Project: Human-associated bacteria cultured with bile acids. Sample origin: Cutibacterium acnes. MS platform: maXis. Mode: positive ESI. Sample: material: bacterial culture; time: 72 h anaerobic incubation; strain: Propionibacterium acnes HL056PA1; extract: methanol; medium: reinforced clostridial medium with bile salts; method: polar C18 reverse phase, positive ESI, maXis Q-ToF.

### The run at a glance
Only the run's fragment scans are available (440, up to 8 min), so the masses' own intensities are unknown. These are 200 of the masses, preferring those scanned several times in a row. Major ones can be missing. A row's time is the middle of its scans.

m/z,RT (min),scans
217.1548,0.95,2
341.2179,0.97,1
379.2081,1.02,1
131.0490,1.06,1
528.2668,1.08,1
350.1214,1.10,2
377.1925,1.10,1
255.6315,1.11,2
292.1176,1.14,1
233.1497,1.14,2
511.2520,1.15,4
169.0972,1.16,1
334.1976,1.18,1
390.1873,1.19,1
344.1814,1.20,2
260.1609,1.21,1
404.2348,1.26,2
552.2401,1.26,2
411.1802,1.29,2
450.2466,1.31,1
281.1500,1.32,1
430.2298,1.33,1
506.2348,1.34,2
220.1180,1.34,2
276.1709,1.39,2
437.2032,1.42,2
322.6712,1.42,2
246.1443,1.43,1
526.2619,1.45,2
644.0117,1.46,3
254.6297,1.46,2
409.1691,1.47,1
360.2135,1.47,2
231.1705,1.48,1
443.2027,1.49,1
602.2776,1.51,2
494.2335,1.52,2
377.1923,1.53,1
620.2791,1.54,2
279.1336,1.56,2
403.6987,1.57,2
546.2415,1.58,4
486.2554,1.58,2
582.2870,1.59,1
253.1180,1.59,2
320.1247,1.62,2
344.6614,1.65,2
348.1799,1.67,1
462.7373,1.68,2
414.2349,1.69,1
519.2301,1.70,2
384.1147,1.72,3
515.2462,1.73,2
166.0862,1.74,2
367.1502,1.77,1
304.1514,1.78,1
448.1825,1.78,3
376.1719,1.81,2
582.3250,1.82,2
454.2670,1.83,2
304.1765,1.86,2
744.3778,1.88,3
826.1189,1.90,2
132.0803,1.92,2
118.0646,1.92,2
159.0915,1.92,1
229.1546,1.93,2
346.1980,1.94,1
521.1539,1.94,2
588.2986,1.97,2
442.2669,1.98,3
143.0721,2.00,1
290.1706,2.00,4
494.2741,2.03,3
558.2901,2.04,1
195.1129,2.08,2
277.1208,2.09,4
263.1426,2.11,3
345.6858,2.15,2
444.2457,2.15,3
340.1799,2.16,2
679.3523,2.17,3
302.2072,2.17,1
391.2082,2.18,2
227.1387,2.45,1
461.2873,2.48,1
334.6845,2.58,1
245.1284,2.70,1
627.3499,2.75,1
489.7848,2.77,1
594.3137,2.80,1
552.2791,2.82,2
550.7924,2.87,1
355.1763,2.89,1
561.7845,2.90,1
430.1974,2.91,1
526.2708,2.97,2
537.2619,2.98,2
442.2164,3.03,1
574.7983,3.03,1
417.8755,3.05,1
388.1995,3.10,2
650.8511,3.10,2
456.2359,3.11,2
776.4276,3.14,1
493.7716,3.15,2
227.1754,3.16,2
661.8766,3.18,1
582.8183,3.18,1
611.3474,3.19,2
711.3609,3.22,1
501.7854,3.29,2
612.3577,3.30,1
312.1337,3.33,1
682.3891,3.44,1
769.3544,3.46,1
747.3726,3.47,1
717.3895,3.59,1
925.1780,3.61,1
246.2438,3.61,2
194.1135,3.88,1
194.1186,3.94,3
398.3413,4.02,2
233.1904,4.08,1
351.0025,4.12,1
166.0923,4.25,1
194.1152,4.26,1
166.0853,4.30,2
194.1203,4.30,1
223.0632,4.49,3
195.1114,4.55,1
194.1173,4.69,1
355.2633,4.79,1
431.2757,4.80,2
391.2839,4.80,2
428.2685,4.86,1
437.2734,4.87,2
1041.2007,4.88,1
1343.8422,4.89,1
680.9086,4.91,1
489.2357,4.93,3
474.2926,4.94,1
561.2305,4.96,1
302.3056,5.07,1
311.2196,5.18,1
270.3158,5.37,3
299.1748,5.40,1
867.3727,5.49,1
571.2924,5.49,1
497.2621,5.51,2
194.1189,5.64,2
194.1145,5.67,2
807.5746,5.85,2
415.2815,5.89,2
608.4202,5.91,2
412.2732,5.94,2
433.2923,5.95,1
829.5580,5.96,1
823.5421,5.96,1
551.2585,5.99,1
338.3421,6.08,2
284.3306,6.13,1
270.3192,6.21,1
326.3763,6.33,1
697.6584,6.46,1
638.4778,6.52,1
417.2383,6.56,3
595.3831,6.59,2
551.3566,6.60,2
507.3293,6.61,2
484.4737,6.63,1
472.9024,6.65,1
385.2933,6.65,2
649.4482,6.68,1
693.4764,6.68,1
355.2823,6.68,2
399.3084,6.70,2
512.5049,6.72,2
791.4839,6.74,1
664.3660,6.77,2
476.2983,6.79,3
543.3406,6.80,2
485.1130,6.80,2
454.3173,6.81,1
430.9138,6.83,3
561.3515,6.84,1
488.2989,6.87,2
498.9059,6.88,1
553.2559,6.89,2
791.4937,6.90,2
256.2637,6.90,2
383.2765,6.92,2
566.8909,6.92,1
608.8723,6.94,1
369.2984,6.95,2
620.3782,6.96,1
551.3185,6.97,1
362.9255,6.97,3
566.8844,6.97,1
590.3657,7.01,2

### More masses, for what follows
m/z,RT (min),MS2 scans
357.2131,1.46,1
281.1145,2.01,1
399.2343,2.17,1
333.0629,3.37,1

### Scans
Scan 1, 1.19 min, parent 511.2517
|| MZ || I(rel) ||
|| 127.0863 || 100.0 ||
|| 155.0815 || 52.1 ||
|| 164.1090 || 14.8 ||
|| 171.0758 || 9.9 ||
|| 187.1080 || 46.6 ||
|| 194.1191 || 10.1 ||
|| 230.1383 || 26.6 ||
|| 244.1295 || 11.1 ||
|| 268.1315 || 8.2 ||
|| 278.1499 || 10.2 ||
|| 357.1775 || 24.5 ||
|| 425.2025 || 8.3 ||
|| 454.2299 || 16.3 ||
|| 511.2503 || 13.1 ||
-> Tentatively CC(NC(=O)C1CCCN1C(=O)CNC(=O)C1CC(O)CN1C(=O)C1CCCN1C(=O)CN)C(=O)O or a related isomer (C22H34N6O8, [M+H]+). (p = 0.69). Likely class: Polypeptides.
Peak assignments:
- 511.2503 = C22H35N6O8+ (precursor)
- 454.2299 = C20H32N5O7+ loss of C2H3NO
- 425.2025 = C19H29N4O7+ loss of C3H6N2O
- 357.1775 = C15H25N4O6+
- 278.1499 = C14H20N3O3+
- 244.1295 = C10H18N3O4+
- 230.1383 = C11H20NO4+
- 187.1080 = C8H15N2O3+
- 171.0758 = C7H11N2O3+
- 155.0815 = C7H11N2O2+
- 127.0863 = C6H11N2O+

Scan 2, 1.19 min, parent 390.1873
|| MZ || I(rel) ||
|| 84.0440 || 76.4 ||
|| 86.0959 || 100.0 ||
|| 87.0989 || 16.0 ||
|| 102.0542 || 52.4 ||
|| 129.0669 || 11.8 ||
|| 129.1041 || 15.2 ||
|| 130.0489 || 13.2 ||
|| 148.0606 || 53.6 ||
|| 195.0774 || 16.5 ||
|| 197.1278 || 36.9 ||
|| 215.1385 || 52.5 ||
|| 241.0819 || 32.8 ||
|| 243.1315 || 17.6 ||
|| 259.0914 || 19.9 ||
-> Tentatively Glu-Leu-Glu, CC(C)CC(NC(=O)C(N)CCC(=O)O)C(=O)NC(CCC(=O)O)C(=O)O or a related isomer (C16H27N3O8, [M+H]+). (p = 0.59).
Peak assignments:
- 259.0914 = C10H15N2O6+
- 241.0819 = C10H13N2O5+
- 215.1385 = C10H19N2O3+
- 197.1278 = C10H17N2O2+
- 195.0774 = C9H11N2O3+
- 148.0606 = C5H10NO4+
- 130.0489 = C5H8NO3+
- 102.0542 = C4H8NO2+
- 86.0959 = C5H12N+
- 84.0440 = C4H6NO+

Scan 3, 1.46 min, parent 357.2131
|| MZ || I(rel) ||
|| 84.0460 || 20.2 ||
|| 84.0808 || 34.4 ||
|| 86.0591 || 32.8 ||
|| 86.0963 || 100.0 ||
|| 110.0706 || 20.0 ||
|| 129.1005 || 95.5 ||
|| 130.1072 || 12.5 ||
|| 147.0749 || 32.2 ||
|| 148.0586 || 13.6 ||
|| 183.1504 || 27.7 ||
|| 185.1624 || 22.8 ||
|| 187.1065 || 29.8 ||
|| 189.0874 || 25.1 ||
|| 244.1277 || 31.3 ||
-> Tentatively Ile-Pro-Gln, CCC(C)C(N)C(=O)N1CCCC1C(=O)NC(CCC(N)=O)C(=O)O or a related isomer (C16H28N4O5, [M+H]+). A better scan would help confirm this. (p = 0.52).
Peak assignments:
- 244.1277 = C10H18N3O4+
- 189.0874 = C7H13N2O4+
- 110.0706 = C5H8N3+
- 86.0963 = C5H12N+
- 84.0808 = C5H10N+
Ranked candidates for C16H28N4O5 [M+H]+:
- Ile-Pro-Gln, CCC(C)C(N)C(=O)N1CCCC1C(=O)NC(CCC(N)=O)C(=O)O: 35%
- Leu-Pro-Gln, CC(C)CC(N)C(=O)N1CCCC1C(=O)NC(CCC(N)=O)C(=O)O: 18%
- other: 47%

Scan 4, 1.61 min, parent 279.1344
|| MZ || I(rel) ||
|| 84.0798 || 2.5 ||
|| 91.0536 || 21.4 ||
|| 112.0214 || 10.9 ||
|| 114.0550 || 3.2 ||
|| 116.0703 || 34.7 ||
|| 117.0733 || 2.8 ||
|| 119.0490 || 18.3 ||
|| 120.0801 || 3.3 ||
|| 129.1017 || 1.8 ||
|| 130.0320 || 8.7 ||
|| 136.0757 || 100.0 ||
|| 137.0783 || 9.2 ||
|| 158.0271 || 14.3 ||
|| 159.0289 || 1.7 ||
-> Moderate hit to tyrosyl-proline, NC(Cc1ccc(O)cc1)C(=O)N1CCCC1C(=O)O; C14H18N2O4 as [M+H]+. The formula is firmer than the structure.
Peak assignments:
- 136.0757 = C8H10NO+
- 120.0801 = C8H10N+
- 119.0490 = C8H7O+
- 116.0703 = C5H10NO2+
- 114.0550 = C5H8NO2+
- 91.0536 = C7H7+
- 84.0798 = C5H10N+

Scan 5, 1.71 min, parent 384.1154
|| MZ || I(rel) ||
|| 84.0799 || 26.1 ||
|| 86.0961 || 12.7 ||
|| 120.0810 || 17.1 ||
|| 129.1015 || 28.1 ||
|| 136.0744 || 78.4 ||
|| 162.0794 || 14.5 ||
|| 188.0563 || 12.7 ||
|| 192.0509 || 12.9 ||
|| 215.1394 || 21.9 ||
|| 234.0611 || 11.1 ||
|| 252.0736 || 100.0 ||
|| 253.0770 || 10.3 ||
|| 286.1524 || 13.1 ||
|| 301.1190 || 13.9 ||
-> [M+H]+ of C14H17N5O8, probably S-N6-succinyladenosine, O=C(O)CC(Nc1ncnc2c1ncn2C1OC(CO)C(O)C1O)C(=O)O. (p = 0.78).
Peak assignments:
- 252.0736 = C9H10N5O4+ (piece *n1cnc2c(NC(CC(=O)O)C(=O)O)ncnc21)
- 162.0794 = C9H10N2O+•
- 136.0744 = C6H8N4+•
- 129.1015 = C6H13N2O+
- 120.0810 = C8H10N+
- 86.0961 = C5H12N+
- 84.0799 = C5H10N+
Ranked candidates for C14H17N5O8 [M+H]+:
- S-N6-succinyladenosine, O=C(O)CC(Nc1ncnc2c1ncn2C1OC(CO)C(O)C1O)C(=O)O: 78%
- other: 22%

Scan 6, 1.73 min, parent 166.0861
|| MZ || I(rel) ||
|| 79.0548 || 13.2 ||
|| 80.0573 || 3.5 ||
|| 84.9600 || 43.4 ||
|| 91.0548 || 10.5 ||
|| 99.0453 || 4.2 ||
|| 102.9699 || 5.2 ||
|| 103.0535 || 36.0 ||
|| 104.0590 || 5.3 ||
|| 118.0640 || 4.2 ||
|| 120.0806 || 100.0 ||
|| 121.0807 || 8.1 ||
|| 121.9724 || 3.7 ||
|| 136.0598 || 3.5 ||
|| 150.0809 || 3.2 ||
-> [M+H]+ of C9H11NO2, probably Phenylalanine, NC(Cc1ccccc1)C(=O)O. (p = 0.88). Likely class: Carboxylic acids and derivatives.
Peak assignments:
- 120.0806 = C8H10N+ phenylalanine immonium
- 103.0535 = C8H7+ loss of CH5NO2
- 91.0548 = C7H7+ benzyl/tropylium
- 79.0548 = C6H7+ (piece *c1ccccc1)
Ranked candidates for C9H11NO2 [M+H]+:
- Phenylalanine, NC(Cc1ccccc1)C(=O)O: 88%
- other: 12%

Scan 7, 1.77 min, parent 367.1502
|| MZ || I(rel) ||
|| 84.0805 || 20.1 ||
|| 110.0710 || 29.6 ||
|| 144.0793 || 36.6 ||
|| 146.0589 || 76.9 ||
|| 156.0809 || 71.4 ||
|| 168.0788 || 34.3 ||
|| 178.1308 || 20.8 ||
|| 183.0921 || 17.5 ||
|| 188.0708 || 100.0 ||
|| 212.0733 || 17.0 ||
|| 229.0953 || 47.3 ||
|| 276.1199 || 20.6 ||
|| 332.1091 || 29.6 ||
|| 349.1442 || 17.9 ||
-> Tentatively 1-beta-D-Glucopyranosyl-L-tryptophan, NC(Cc1cn(C2OC(CO)C(O)C(O)C2O)c2ccccc12)C(=O)O or a related isomer (C17H22N2O7, [M+H]+). (p = 0.67).
Peak assignments:
- 229.0953 = C10H15NO5+•
- 188.0708 = C11H10NO2+
- 183.0921 = C12H11N2+
- 168.0788 = C9H12O3+•
- 156.0809 = C11H10N+
- 84.0805 = C5H10N+
Ranked candidates for C17H22N2O7 [M+H]+:
- 1-beta-D-Glucopyranosyl-L-tryptophan, NC(Cc1cn(C2OC(CO)C(O)C(O)C2O)c2ccccc12)C(=O)O: 13%
- other: 87%

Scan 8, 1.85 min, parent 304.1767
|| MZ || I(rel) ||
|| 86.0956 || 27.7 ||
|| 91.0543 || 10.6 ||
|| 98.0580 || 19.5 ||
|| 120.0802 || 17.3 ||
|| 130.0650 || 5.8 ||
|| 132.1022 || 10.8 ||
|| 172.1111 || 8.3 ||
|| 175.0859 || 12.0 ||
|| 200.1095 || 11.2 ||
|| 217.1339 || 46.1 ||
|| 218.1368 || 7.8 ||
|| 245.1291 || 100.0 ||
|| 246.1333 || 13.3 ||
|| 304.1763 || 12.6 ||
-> Likely N=C(N)NCCCC1NC(=O)C(Cc2ccccc2)NC1=O or a close isomer (C15H21N5O2, [M+H]+). (p = 0.73).
Peak assignments:
- 304.1763 = C15H22N5O2+ (precursor)
- 245.1291 = C14H17N2O2+ loss of CH5N3
- 217.1339 = C13H17N2O+ loss of C2H5N3O
- 175.0859 = C10H11N2O+
- 172.1111 = C12H14N+
- 132.1022 = C6H14NO2+
- 130.0650 = C9H8N+
- 120.0802 = C8H10N+
- 91.0543 = C7H7+
- 86.0956 = C5H12N+

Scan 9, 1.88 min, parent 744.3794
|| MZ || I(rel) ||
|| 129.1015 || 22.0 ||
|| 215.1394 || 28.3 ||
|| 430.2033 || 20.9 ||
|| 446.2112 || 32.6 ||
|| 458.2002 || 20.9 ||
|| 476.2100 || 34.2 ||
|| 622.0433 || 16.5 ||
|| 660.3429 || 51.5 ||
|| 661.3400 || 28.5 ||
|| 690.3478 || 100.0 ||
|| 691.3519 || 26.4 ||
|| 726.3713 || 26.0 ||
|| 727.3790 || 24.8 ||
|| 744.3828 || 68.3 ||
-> C43H52F2N3O6+ fits the precursor's mass; [M+H]+ of C43H51F2N3O6. Structure not assigned.
Peak assignments:
- 744.3828 = C43H52F2N3O6+ (precursor)
- 727.3790 = C43H51F2N3O5+•
- 726.3713 = C43H50F2N3O5+ loss of H2O
- 690.3478 = C43H46F2N3O3+ loss of 3 H2O
- 215.1394 = C10H19N2O3+
- 129.1015 = C6H13N2O+

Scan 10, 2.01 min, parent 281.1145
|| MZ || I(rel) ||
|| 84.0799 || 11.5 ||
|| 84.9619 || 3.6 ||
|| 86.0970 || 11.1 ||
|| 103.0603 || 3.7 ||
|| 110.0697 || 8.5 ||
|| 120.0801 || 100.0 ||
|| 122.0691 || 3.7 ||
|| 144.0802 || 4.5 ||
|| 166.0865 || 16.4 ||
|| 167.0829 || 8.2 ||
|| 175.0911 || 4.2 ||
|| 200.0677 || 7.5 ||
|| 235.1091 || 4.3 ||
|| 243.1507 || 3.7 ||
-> Tentatively Asp-Phe, NC(CC(=O)O)C(=O)NC(Cc1ccccc1)C(=O)O or a related isomer (C13H16N2O5, [M+H]+). (p = 0.58).
Peak assignments:
- 166.0865 = C9H12NO2+
- 144.0802 = C10H10N+
- 120.0801 = C8H10N+
- 86.0970 = C5H12N+
- 84.0799 = C5H10N+

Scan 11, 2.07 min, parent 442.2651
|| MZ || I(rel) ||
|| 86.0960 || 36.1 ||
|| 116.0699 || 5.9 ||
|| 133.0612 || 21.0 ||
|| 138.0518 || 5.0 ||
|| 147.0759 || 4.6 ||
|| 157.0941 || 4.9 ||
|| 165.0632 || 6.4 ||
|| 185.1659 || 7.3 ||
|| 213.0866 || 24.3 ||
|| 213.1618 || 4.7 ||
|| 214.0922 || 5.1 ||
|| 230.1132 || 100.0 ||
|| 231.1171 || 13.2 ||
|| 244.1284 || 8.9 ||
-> Ion C20H36N5O6+, likely [M+H]+ of C20H35N5O6; structure open. (p = 0.94).
Peak assignments:
- 244.1284 = C10H18N3O4+
- 230.1132 = C9H16N3O4+
- 213.0866 = C9H13N2O4+
- 185.1659 = C10H21N2O+
- 147.0759 = C5H11N2O3+
- 133.0612 = C4H9N2O3+
- 116.0699 = C5H10NO2+
- 86.0960 = C5H12N+
Ranked candidates for C20H35N5O6 [M+H]+:
- CC(C)CC(N)C(=O)NC(C(=O)N1CCCC1C(=O)NC(CC(N)=O)C(=O)O)C(C)C (in silico): 9%
- CCC(C)C(N)C(=O)NC(C(=O)N1CCCC1C(=O)NC(CC(N)=O)C(=O)O)C(C)C (in silico): 6%
- other: 85%

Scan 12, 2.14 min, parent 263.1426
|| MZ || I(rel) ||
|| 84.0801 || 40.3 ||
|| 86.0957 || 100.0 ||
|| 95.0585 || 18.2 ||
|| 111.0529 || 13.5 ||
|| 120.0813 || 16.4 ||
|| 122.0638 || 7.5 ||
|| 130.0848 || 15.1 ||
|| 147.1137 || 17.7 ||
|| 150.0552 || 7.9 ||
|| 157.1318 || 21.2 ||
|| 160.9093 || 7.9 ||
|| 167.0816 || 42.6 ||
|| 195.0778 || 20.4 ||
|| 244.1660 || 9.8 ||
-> Ion C11H23N2O3S+, likely [M+H]+ of C11H22N2O3S; structure open. A better scan would help confirm this. (p = 0.85).
Peak assignments:
- 167.0816 = C8H11N2O2+
- 147.1137 = C6H15N2O2+
- 122.0638 = C4H12NOS+
- 120.0813 = C8H10N+
- 86.0957 = C5H12N+
- 84.0801 = C5H10N+

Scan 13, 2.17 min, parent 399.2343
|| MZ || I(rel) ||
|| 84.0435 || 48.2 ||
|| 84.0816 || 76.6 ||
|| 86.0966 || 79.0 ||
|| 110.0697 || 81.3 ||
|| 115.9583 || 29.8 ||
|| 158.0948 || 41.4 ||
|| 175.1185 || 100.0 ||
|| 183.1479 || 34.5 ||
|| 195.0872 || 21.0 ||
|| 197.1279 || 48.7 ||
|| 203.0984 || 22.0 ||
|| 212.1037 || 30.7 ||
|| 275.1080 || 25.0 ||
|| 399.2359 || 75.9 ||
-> Tentatively Pyroglutamylisoleucylarginine, CCC(C)C(NC(=O)C1CCC(=O)N1)C(=O)NC(CCCN=C(N)N)C(=O)O or a related isomer (C17H30N6O5, [M+H]+). A better scan would help confirm this. (p = 0.54).
Peak assignments:
- 399.2359 = C17H31N6O5+ (precursor)
- 212.1037 = C9H14N3O3+
- 197.1279 = C10H17N2O2+
- 195.0872 = C8H11N4O2+
- 175.1185 = C6H15N4O2+
- 86.0966 = C5H12N+
- 84.0816 = C5H10N+
- 84.0435 = C4H6NO+
Ranked candidates for C17H30N6O5 [M+H]+:
- Pyroglutamylisoleucylarginine, CCC(C)C(NC(=O)C1CCC(=O)N1)C(=O)NC(CCCN=C(N)N)C(=O)O: 16%
- CC(C)CC(NC(=O)C1CCC(=O)N1)C(=O)NC(CCCN=C(N)N)C(=O)O: 10%
- other: 74%

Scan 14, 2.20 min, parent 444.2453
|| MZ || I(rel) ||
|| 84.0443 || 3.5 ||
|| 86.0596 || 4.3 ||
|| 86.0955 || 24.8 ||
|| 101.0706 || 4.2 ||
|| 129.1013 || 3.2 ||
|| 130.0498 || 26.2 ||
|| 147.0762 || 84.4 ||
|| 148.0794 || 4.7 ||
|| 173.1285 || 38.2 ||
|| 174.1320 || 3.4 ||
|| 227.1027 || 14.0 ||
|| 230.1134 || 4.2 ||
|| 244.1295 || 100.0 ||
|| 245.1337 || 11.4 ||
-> Ion C19H34N5O7+, likely [M+H]+ of C19H33N5O7; structure open. (p = 0.98).
Peak assignments:
- 244.1295 = C10H18N3O4+
- 230.1134 = C9H16N3O4+
- 227.1027 = C10H15N2O4+
- 173.1285 = C8H17N2O2+
- 147.0762 = C5H11N2O3+
- 130.0498 = C5H8NO3+
- 101.0706 = C4H9N2O+
- 86.0955 = C5H12N+
- 86.0596 = C4H8NO+
Ranked candidates for C19H33N5O7 [M+H]+:
- CCC(C)C(NC(=O)C(N)CO)C(=O)N1CCCC1C(=O)NC(CCC(N)=O)C(=O)O (in silico): 13%
- CC(C)CC(NC(=O)C(N)CO)C(=O)N1CCCC1C(=O)NC(CCC(N)=O)C(=O)O (in silico): 6%
- other: 81%

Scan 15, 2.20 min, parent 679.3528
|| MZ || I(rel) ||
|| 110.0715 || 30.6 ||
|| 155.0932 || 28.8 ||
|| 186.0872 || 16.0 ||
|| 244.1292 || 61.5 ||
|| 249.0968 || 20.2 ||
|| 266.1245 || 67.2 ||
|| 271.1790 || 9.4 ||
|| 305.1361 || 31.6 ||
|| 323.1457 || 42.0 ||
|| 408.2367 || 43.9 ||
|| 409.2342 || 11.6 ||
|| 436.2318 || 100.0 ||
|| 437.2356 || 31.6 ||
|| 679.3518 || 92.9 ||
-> Ion C29H47N10O9+, likely [M+H]+ of C29H46N10O9; structure open. (p = 0.99).
Peak assignments:
- 679.3518 = C29H47N10O9+ (precursor)
- 186.0872 = C7H12N3O3+
- 155.0932 = C6H11N4O+
- 110.0715 = C5H8N3+
Ranked candidates for C29H46N10O9 [M+H]+:
- CC(C)CC(NC(=O)CNC(=O)C(CCC(N)=O)NC(=O)C(N)Cc1cnc[nH]1)C(=O)N1CCCC1C(=O)NC(CCC(N)=O)C(=O)O: 46%
- CCC(C)C(NC(=O)CNC(=O)C(CCC(N)=O)NC(=O)C(N)Cc1cnc[nH]1)C(=O)N1CCCC1C(=O)NC(CCC(N)=O)C(=O)O (in silico): 5%
- other: 49%

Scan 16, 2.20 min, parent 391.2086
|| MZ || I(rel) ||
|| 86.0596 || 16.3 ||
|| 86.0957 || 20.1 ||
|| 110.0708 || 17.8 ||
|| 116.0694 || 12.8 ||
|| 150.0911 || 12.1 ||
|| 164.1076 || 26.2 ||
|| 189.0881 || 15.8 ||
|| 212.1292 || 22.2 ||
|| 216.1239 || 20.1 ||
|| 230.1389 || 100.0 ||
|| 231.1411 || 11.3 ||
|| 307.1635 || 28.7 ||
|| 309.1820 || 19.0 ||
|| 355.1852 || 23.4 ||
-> Ion C17H31N2O8+, likely [M+H]+ of C17H30N2O8; structure open. (p = 0.89).
Peak assignments:
- 355.1852 = C17H27N2O6+ loss of 2 H2O
- 309.1820 = C16H25N2O4+
- 307.1635 = C16H23N2O4+
- 230.1389 = C11H20NO4+
- 216.1239 = C10H18NO4+
- 212.1292 = C11H18NO3+
- 189.0881 = C7H13N2O4+
- 164.1076 = C10H14NO+
- 150.0911 = C9H12NO+
- 86.0957 = C5H12N+
- 86.0596 = C4H8NO+
Ranked candidates for C17H30N2O8 [M+H]+:
- CC(C)CC(NCC(=O)C(O)C(O)C(O)CO)C(=O)N1CCCC1C(=O)O (in silico): 17%
- CCC(C)C(NCC(=O)C(O)C(O)C(O)CO)C(=O)N1CCCC1C(=O)O (in silico): 3%
- other: 80%

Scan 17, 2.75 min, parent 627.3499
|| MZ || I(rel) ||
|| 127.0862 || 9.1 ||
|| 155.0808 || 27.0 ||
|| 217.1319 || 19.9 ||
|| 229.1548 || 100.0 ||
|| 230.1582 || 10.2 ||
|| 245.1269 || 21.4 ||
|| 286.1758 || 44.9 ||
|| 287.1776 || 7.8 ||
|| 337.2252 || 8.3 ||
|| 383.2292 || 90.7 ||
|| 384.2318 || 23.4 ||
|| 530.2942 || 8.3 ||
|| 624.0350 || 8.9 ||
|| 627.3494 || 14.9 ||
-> Likely Isoleucine, L-prolyl-phenylalanyl-prolylglycyl-prolyl-, CCC(C)C(NC(=O)C1CCCN1C(=O)CNC(=O)C1CCCN1C(=O)C(Cc1ccccc1)NC(=O)C1CCCN1)C(=O)O or a close isomer (C32H46N6O7, [M+H]+). (p = 0.71).
Peak assignments:
- 627.3494 = C32H47N6O7+ (precursor)
- 530.2942 = C27H40N5O6+ loss of C5H7NO
- 383.2292 = C18H31N4O5+
- 286.1758 = C13H24N3O4+
- 229.1548 = C11H21N2O3+
- 155.0808 = C7H11N2O2+
- 127.0862 = C6H11N2O+

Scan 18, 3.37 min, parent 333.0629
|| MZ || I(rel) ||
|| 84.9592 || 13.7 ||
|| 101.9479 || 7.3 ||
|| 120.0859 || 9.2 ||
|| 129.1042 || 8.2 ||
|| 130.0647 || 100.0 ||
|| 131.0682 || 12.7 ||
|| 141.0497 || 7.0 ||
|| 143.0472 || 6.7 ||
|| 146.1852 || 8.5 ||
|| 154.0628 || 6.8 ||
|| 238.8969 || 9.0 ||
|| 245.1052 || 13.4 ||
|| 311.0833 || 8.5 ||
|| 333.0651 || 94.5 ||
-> [M+Na]+ of C12H14N4O4S; best candidate, uncertain: Sulfadimethoxine, COc1cc(NS(=O)(=O)c2ccc(N)cc2)nc(OC)n1. This ion alone may not settle the call. (p = 0.51).
Peak assignments:
- 333.0651 = C12H14N4NaO4S+ (precursor)
- 154.0628 = C9H9NNa+
- 143.0472 = C8H8NaO+
- 130.0647 = C9H8N+

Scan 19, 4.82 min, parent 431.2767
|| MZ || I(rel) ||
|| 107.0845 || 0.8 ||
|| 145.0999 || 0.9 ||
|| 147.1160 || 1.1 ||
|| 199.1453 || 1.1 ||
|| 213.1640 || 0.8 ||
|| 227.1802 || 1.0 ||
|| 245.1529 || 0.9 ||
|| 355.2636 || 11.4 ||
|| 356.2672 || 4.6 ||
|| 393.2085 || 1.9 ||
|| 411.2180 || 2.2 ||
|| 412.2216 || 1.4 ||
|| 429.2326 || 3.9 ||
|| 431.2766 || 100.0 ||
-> [M+Na]+ of C24H40O5: cholic acid, CC(CCC(=O)O)C1CCC2C3C(O)CC4CC(O)CCC4(C)C3CC(O)C12C, or an isomer much like it. (p = 0.96).
Peak assignments:
- 431.2766 = C24H40NaO5+ (precursor)
- 355.2636 = C24H35O2+
- 245.1529 = C16H21O2+
- 227.1802 = C17H23+
- 213.1640 = C16H21+
- 147.1160 = C11H15+
Ranked candidates for C24H40O5 [M+Na]+:
- cholic acid, CC(CCC(=O)O)C1CCC2C3C(O)CC4CC(O)CCC4(C)C3CC(O)C12C: 40%
- 1,3,12-Trihydroxycholan-24-oic acid, CC(CCC(=O)O)C1CCC2C3CCC4CC(O)CC(O)C4(C)C3CC(O)C12C: 9%
- 3alpha,11beta,12beta-Trihydroxy-5beta-cholan-24-oic Acid, CC(CCC(=O)O)C1CCC2C3CCC4CC(O)CCC4(C)C3C(O)C(O)C12C: 7%
- 3alpha,12alpha,15alpha-Trihydroxy-5beta-cholan-24-oic Acid, CC(CCC(=O)O)C1CC(O)C2C3CCC4CC(O)CCC4(C)C3CC(O)C12C: 5%
- 3alpha,12alpha,16alpha-Trihydroxy-5beta-cholan-24-oic Acid, CC(CCC(=O)O)C1C(O)CC2C3CCC4CC(O)CCC4(C)C3CC(O)C21C: 4%
- other: 35%

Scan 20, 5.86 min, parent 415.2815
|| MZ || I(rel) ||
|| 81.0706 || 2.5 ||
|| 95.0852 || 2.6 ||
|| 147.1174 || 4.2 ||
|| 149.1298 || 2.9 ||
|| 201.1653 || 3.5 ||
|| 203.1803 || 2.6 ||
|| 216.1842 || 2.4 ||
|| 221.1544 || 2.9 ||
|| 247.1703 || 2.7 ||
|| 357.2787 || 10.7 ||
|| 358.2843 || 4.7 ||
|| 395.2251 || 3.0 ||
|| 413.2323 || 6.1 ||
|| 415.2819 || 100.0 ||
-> [M+Na]+ of C24H40O4: ChenoDeoxyCholic acid, CC(CCC(=O)O)C1CCC2C3C(O)CC4CC(O)CCC4(C)C3CCC12C, or an isomer much like it. (p = 0.93). Likely class: Steroids and steroid derivatives.
Peak assignments:
- 415.2819 = C24H40NaO4+ (precursor)
- 357.2787 = C24H37O2+
- 247.1703 = C16H23O2+
- 221.1544 = C14H21O2+
- 203.1803 = C15H23+
- 147.1174 = C11H15+
- 95.0852 = C7H11+
- 81.0706 = C6H9+

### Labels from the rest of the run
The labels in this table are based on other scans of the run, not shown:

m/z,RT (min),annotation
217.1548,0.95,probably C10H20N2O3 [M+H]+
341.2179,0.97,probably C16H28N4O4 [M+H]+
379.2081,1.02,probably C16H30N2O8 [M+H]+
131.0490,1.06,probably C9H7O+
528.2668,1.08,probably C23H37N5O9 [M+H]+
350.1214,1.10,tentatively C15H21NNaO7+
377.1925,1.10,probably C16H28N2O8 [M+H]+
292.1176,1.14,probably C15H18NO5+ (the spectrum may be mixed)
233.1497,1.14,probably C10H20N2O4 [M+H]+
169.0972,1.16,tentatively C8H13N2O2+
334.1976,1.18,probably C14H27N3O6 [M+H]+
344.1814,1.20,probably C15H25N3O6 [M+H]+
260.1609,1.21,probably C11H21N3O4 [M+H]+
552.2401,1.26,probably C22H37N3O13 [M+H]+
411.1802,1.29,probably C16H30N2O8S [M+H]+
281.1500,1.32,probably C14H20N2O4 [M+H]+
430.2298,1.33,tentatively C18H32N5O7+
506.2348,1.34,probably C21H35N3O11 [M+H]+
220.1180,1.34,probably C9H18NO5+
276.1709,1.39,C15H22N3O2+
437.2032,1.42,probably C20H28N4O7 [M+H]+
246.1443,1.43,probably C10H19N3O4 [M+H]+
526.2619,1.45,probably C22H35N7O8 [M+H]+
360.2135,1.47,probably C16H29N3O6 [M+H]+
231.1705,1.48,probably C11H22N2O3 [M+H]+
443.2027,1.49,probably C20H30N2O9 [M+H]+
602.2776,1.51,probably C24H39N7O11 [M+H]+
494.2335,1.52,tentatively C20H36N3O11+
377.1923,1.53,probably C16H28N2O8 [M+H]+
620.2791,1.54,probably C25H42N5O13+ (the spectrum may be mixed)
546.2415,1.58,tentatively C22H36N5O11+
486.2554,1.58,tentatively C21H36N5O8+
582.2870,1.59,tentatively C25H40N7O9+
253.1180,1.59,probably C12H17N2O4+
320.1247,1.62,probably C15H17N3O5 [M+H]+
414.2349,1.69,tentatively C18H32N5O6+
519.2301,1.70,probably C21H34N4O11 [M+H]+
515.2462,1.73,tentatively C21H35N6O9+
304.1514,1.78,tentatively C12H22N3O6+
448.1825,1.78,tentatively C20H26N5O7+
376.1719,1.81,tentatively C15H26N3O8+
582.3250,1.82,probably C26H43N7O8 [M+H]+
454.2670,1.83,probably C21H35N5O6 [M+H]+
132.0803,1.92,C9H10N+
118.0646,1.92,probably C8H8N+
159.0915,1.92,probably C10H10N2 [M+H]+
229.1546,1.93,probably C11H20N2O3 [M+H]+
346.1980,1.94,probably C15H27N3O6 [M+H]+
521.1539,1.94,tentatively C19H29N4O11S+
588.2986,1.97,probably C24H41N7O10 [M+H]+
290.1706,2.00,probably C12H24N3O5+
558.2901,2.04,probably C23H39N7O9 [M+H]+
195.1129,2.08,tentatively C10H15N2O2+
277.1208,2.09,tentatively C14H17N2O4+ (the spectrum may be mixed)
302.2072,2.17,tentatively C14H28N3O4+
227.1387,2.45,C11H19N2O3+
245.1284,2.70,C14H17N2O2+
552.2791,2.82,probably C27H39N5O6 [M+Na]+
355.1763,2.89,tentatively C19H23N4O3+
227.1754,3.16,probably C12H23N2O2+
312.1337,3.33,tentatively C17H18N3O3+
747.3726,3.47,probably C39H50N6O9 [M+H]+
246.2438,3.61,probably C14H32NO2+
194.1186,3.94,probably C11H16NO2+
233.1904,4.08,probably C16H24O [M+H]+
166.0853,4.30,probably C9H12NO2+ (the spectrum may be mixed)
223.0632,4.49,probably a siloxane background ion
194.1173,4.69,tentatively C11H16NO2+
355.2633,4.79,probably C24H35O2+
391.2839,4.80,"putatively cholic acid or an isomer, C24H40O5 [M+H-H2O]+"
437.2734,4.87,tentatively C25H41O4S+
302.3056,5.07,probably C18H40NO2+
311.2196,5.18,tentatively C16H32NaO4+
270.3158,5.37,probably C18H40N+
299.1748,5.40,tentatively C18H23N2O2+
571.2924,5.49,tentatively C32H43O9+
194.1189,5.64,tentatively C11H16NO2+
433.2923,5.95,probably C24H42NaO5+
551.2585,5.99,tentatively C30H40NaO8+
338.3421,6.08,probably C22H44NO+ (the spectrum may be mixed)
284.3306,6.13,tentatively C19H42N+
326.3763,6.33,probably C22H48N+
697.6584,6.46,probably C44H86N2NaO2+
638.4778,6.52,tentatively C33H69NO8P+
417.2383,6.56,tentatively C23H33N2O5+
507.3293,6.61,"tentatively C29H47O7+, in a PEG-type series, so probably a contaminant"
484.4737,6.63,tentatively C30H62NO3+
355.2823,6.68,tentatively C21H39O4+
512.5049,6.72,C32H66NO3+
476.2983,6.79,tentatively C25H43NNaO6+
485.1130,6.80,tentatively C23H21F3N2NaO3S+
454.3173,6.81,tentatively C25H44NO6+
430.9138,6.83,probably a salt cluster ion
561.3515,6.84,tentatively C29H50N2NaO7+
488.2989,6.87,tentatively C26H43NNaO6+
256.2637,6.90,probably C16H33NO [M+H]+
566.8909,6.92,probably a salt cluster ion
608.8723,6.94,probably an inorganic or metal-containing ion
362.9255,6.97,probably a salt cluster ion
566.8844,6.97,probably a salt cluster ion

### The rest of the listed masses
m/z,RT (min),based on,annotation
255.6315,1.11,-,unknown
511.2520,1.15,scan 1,"tentatively CC(NC(=O)C1CCCN1C(=O)CNC(=O)C1CC(O)CN1C(=O)C1CCCN1C(=O)CN)C(=O)O or an isomer, C22H34N6O8 [M+H]+"
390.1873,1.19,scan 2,"tentatively Glu-Leu-Glu or an isomer, C16H27N3O8 [M+H]+"
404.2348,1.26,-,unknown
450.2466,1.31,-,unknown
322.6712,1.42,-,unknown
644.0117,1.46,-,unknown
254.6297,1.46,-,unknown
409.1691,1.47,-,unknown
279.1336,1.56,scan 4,"tentatively tyrosyl-proline or an isomer, C14H18N2O4 [M+H]+"
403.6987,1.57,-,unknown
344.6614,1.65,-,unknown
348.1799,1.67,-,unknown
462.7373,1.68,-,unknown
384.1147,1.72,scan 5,"likely S-N6-succinyladenosine, C14H17N5O8 [M+H]+"
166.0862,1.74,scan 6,"likely Phenylalanine, C9H11NO2 [M+H]+"
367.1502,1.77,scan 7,"tentatively 1-beta-D-Glucopyranosyl-L-tryptophan or an isomer, C17H22N2O7 [M+H]+"
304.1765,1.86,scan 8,"likely N=C(N)NCCCC1NC(=O)C(Cc2ccccc2)NC1=O or an isomer, C15H21N5O2 [M+H]+"
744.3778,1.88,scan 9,probably C43H51F2N3O6 [M+H]+
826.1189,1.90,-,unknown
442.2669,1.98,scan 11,probably C20H35N5O6 [M+H]+
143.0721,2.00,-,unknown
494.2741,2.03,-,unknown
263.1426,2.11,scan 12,probably C11H22N2O3S [M+H]+
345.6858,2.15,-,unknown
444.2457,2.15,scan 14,probably C19H33N5O7 [M+H]+
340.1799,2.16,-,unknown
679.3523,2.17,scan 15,probably C29H46N10O9 [M+H]+
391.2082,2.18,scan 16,probably C17H30N2O8 [M+H]+
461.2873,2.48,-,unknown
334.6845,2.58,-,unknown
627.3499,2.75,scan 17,"likely Isoleucine, L-prolyl-phenylalanyl-prolylglycyl-prolyl- or an isomer, C32H46N6O7 [M+H]+"
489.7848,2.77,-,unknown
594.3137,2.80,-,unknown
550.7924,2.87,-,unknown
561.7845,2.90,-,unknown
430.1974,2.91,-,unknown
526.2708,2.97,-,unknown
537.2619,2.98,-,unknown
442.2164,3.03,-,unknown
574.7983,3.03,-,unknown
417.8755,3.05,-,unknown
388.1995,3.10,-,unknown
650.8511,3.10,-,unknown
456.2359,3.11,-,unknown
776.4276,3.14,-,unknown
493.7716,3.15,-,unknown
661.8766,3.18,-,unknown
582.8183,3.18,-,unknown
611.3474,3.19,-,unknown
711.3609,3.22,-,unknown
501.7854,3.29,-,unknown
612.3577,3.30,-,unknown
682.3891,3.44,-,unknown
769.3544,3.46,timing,probably [M+Na]+ of the molecule that gives 747.3726 (C39H50N6O9)
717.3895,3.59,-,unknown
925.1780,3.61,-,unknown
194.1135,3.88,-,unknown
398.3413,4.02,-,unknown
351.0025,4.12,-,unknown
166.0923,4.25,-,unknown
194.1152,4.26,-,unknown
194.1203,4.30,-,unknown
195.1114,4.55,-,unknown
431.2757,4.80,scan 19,"cholic acid or an isomer, C24H40O5 [M+Na]+"
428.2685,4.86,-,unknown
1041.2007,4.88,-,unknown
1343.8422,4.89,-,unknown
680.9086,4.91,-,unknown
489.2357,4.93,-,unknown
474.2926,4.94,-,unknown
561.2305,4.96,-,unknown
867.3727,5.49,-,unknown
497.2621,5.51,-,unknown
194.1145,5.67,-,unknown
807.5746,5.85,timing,probably [2M+Na]+ of the molecule that gives 415.2815 (ChenoDeoxyCholic acid or an isomer)
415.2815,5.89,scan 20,"ChenoDeoxyCholic acid or an isomer, C24H40O4 [M+Na]+"
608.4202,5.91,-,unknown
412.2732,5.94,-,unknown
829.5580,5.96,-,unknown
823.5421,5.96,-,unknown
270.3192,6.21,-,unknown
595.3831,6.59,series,"probably an ethoxylated polymer, one of a series 44.026 Da apart in neutral mass"
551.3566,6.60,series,"probably an ethoxylated polymer, one of a series 44.026 Da apart in neutral mass"
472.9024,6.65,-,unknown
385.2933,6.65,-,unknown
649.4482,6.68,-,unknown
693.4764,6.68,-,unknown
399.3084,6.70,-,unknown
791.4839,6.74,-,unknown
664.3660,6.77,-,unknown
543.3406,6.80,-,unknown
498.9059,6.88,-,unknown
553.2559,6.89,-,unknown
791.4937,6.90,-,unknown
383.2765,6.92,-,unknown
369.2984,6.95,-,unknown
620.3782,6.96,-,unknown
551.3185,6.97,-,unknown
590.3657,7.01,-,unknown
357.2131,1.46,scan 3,"tentatively Ile-Pro-Gln or an isomer, C16H28N4O5 [M+H]+"
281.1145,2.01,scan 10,"tentatively Asp-Phe or an isomer, C13H16N2O5 [M+H]+"
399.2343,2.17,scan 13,"tentatively Pyroglutamylisoleucylarginine or an isomer, C17H30N6O5 [M+H]+"
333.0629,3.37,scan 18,"tentatively Sulfadimethoxine, C12H14N4O4S [M+Na]+, often an added standard"

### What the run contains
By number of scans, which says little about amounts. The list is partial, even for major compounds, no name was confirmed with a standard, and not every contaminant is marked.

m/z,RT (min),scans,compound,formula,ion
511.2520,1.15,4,tentatively CC(NC(=O)C1CCCN1C(=O)CNC(=O)C1CC(O)CN1C(=O)C1CCCN1C(=O)CN)C(=O)O or an isomer,C22H34N6O8,[M+H]+
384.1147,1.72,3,likely S-N6-succinyladenosine,C14H17N5O8,[M+H]+
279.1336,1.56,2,tentatively tyrosyl-proline or an isomer,C14H18N2O4,[M+H]+
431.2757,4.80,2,cholic acid or an isomer,C24H40O5,[M+Na]+
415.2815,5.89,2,ChenoDeoxyCholic acid or an isomer,C24H40O4,[M+Na]+
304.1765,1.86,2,likely N=C(N)NCCCC1NC(=O)C(Cc2ccccc2)NC1=O or an isomer,C15H21N5O2,[M+H]+
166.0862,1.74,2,likely Phenylalanine,C9H11NO2,[M+H]+
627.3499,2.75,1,"likely Isoleucine, L-prolyl-phenylalanyl-prolylglycyl-prolyl- or an isomer",C32H46N6O7,[M+H]+
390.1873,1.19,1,tentatively Glu-Leu-Glu or an isomer,C16H27N3O8,[M+H]+
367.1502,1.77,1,tentatively 1-beta-D-Glucopyranosyl-L-tryptophan or an isomer,C17H22N2O7,[M+H]+
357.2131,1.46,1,tentatively Ile-Pro-Gln or an isomer,C16H28N4O5,[M+H]+
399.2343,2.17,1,tentatively Pyroglutamylisoleucylarginine or an isomer,C17H30N6O5,[M+H]+
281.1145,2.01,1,tentatively Asp-Phe or an isomer,C13H16N2O5,[M+H]+
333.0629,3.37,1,"tentatively Sulfadimethoxine, often an added standard",C12H14N4O4S,[M+Na]+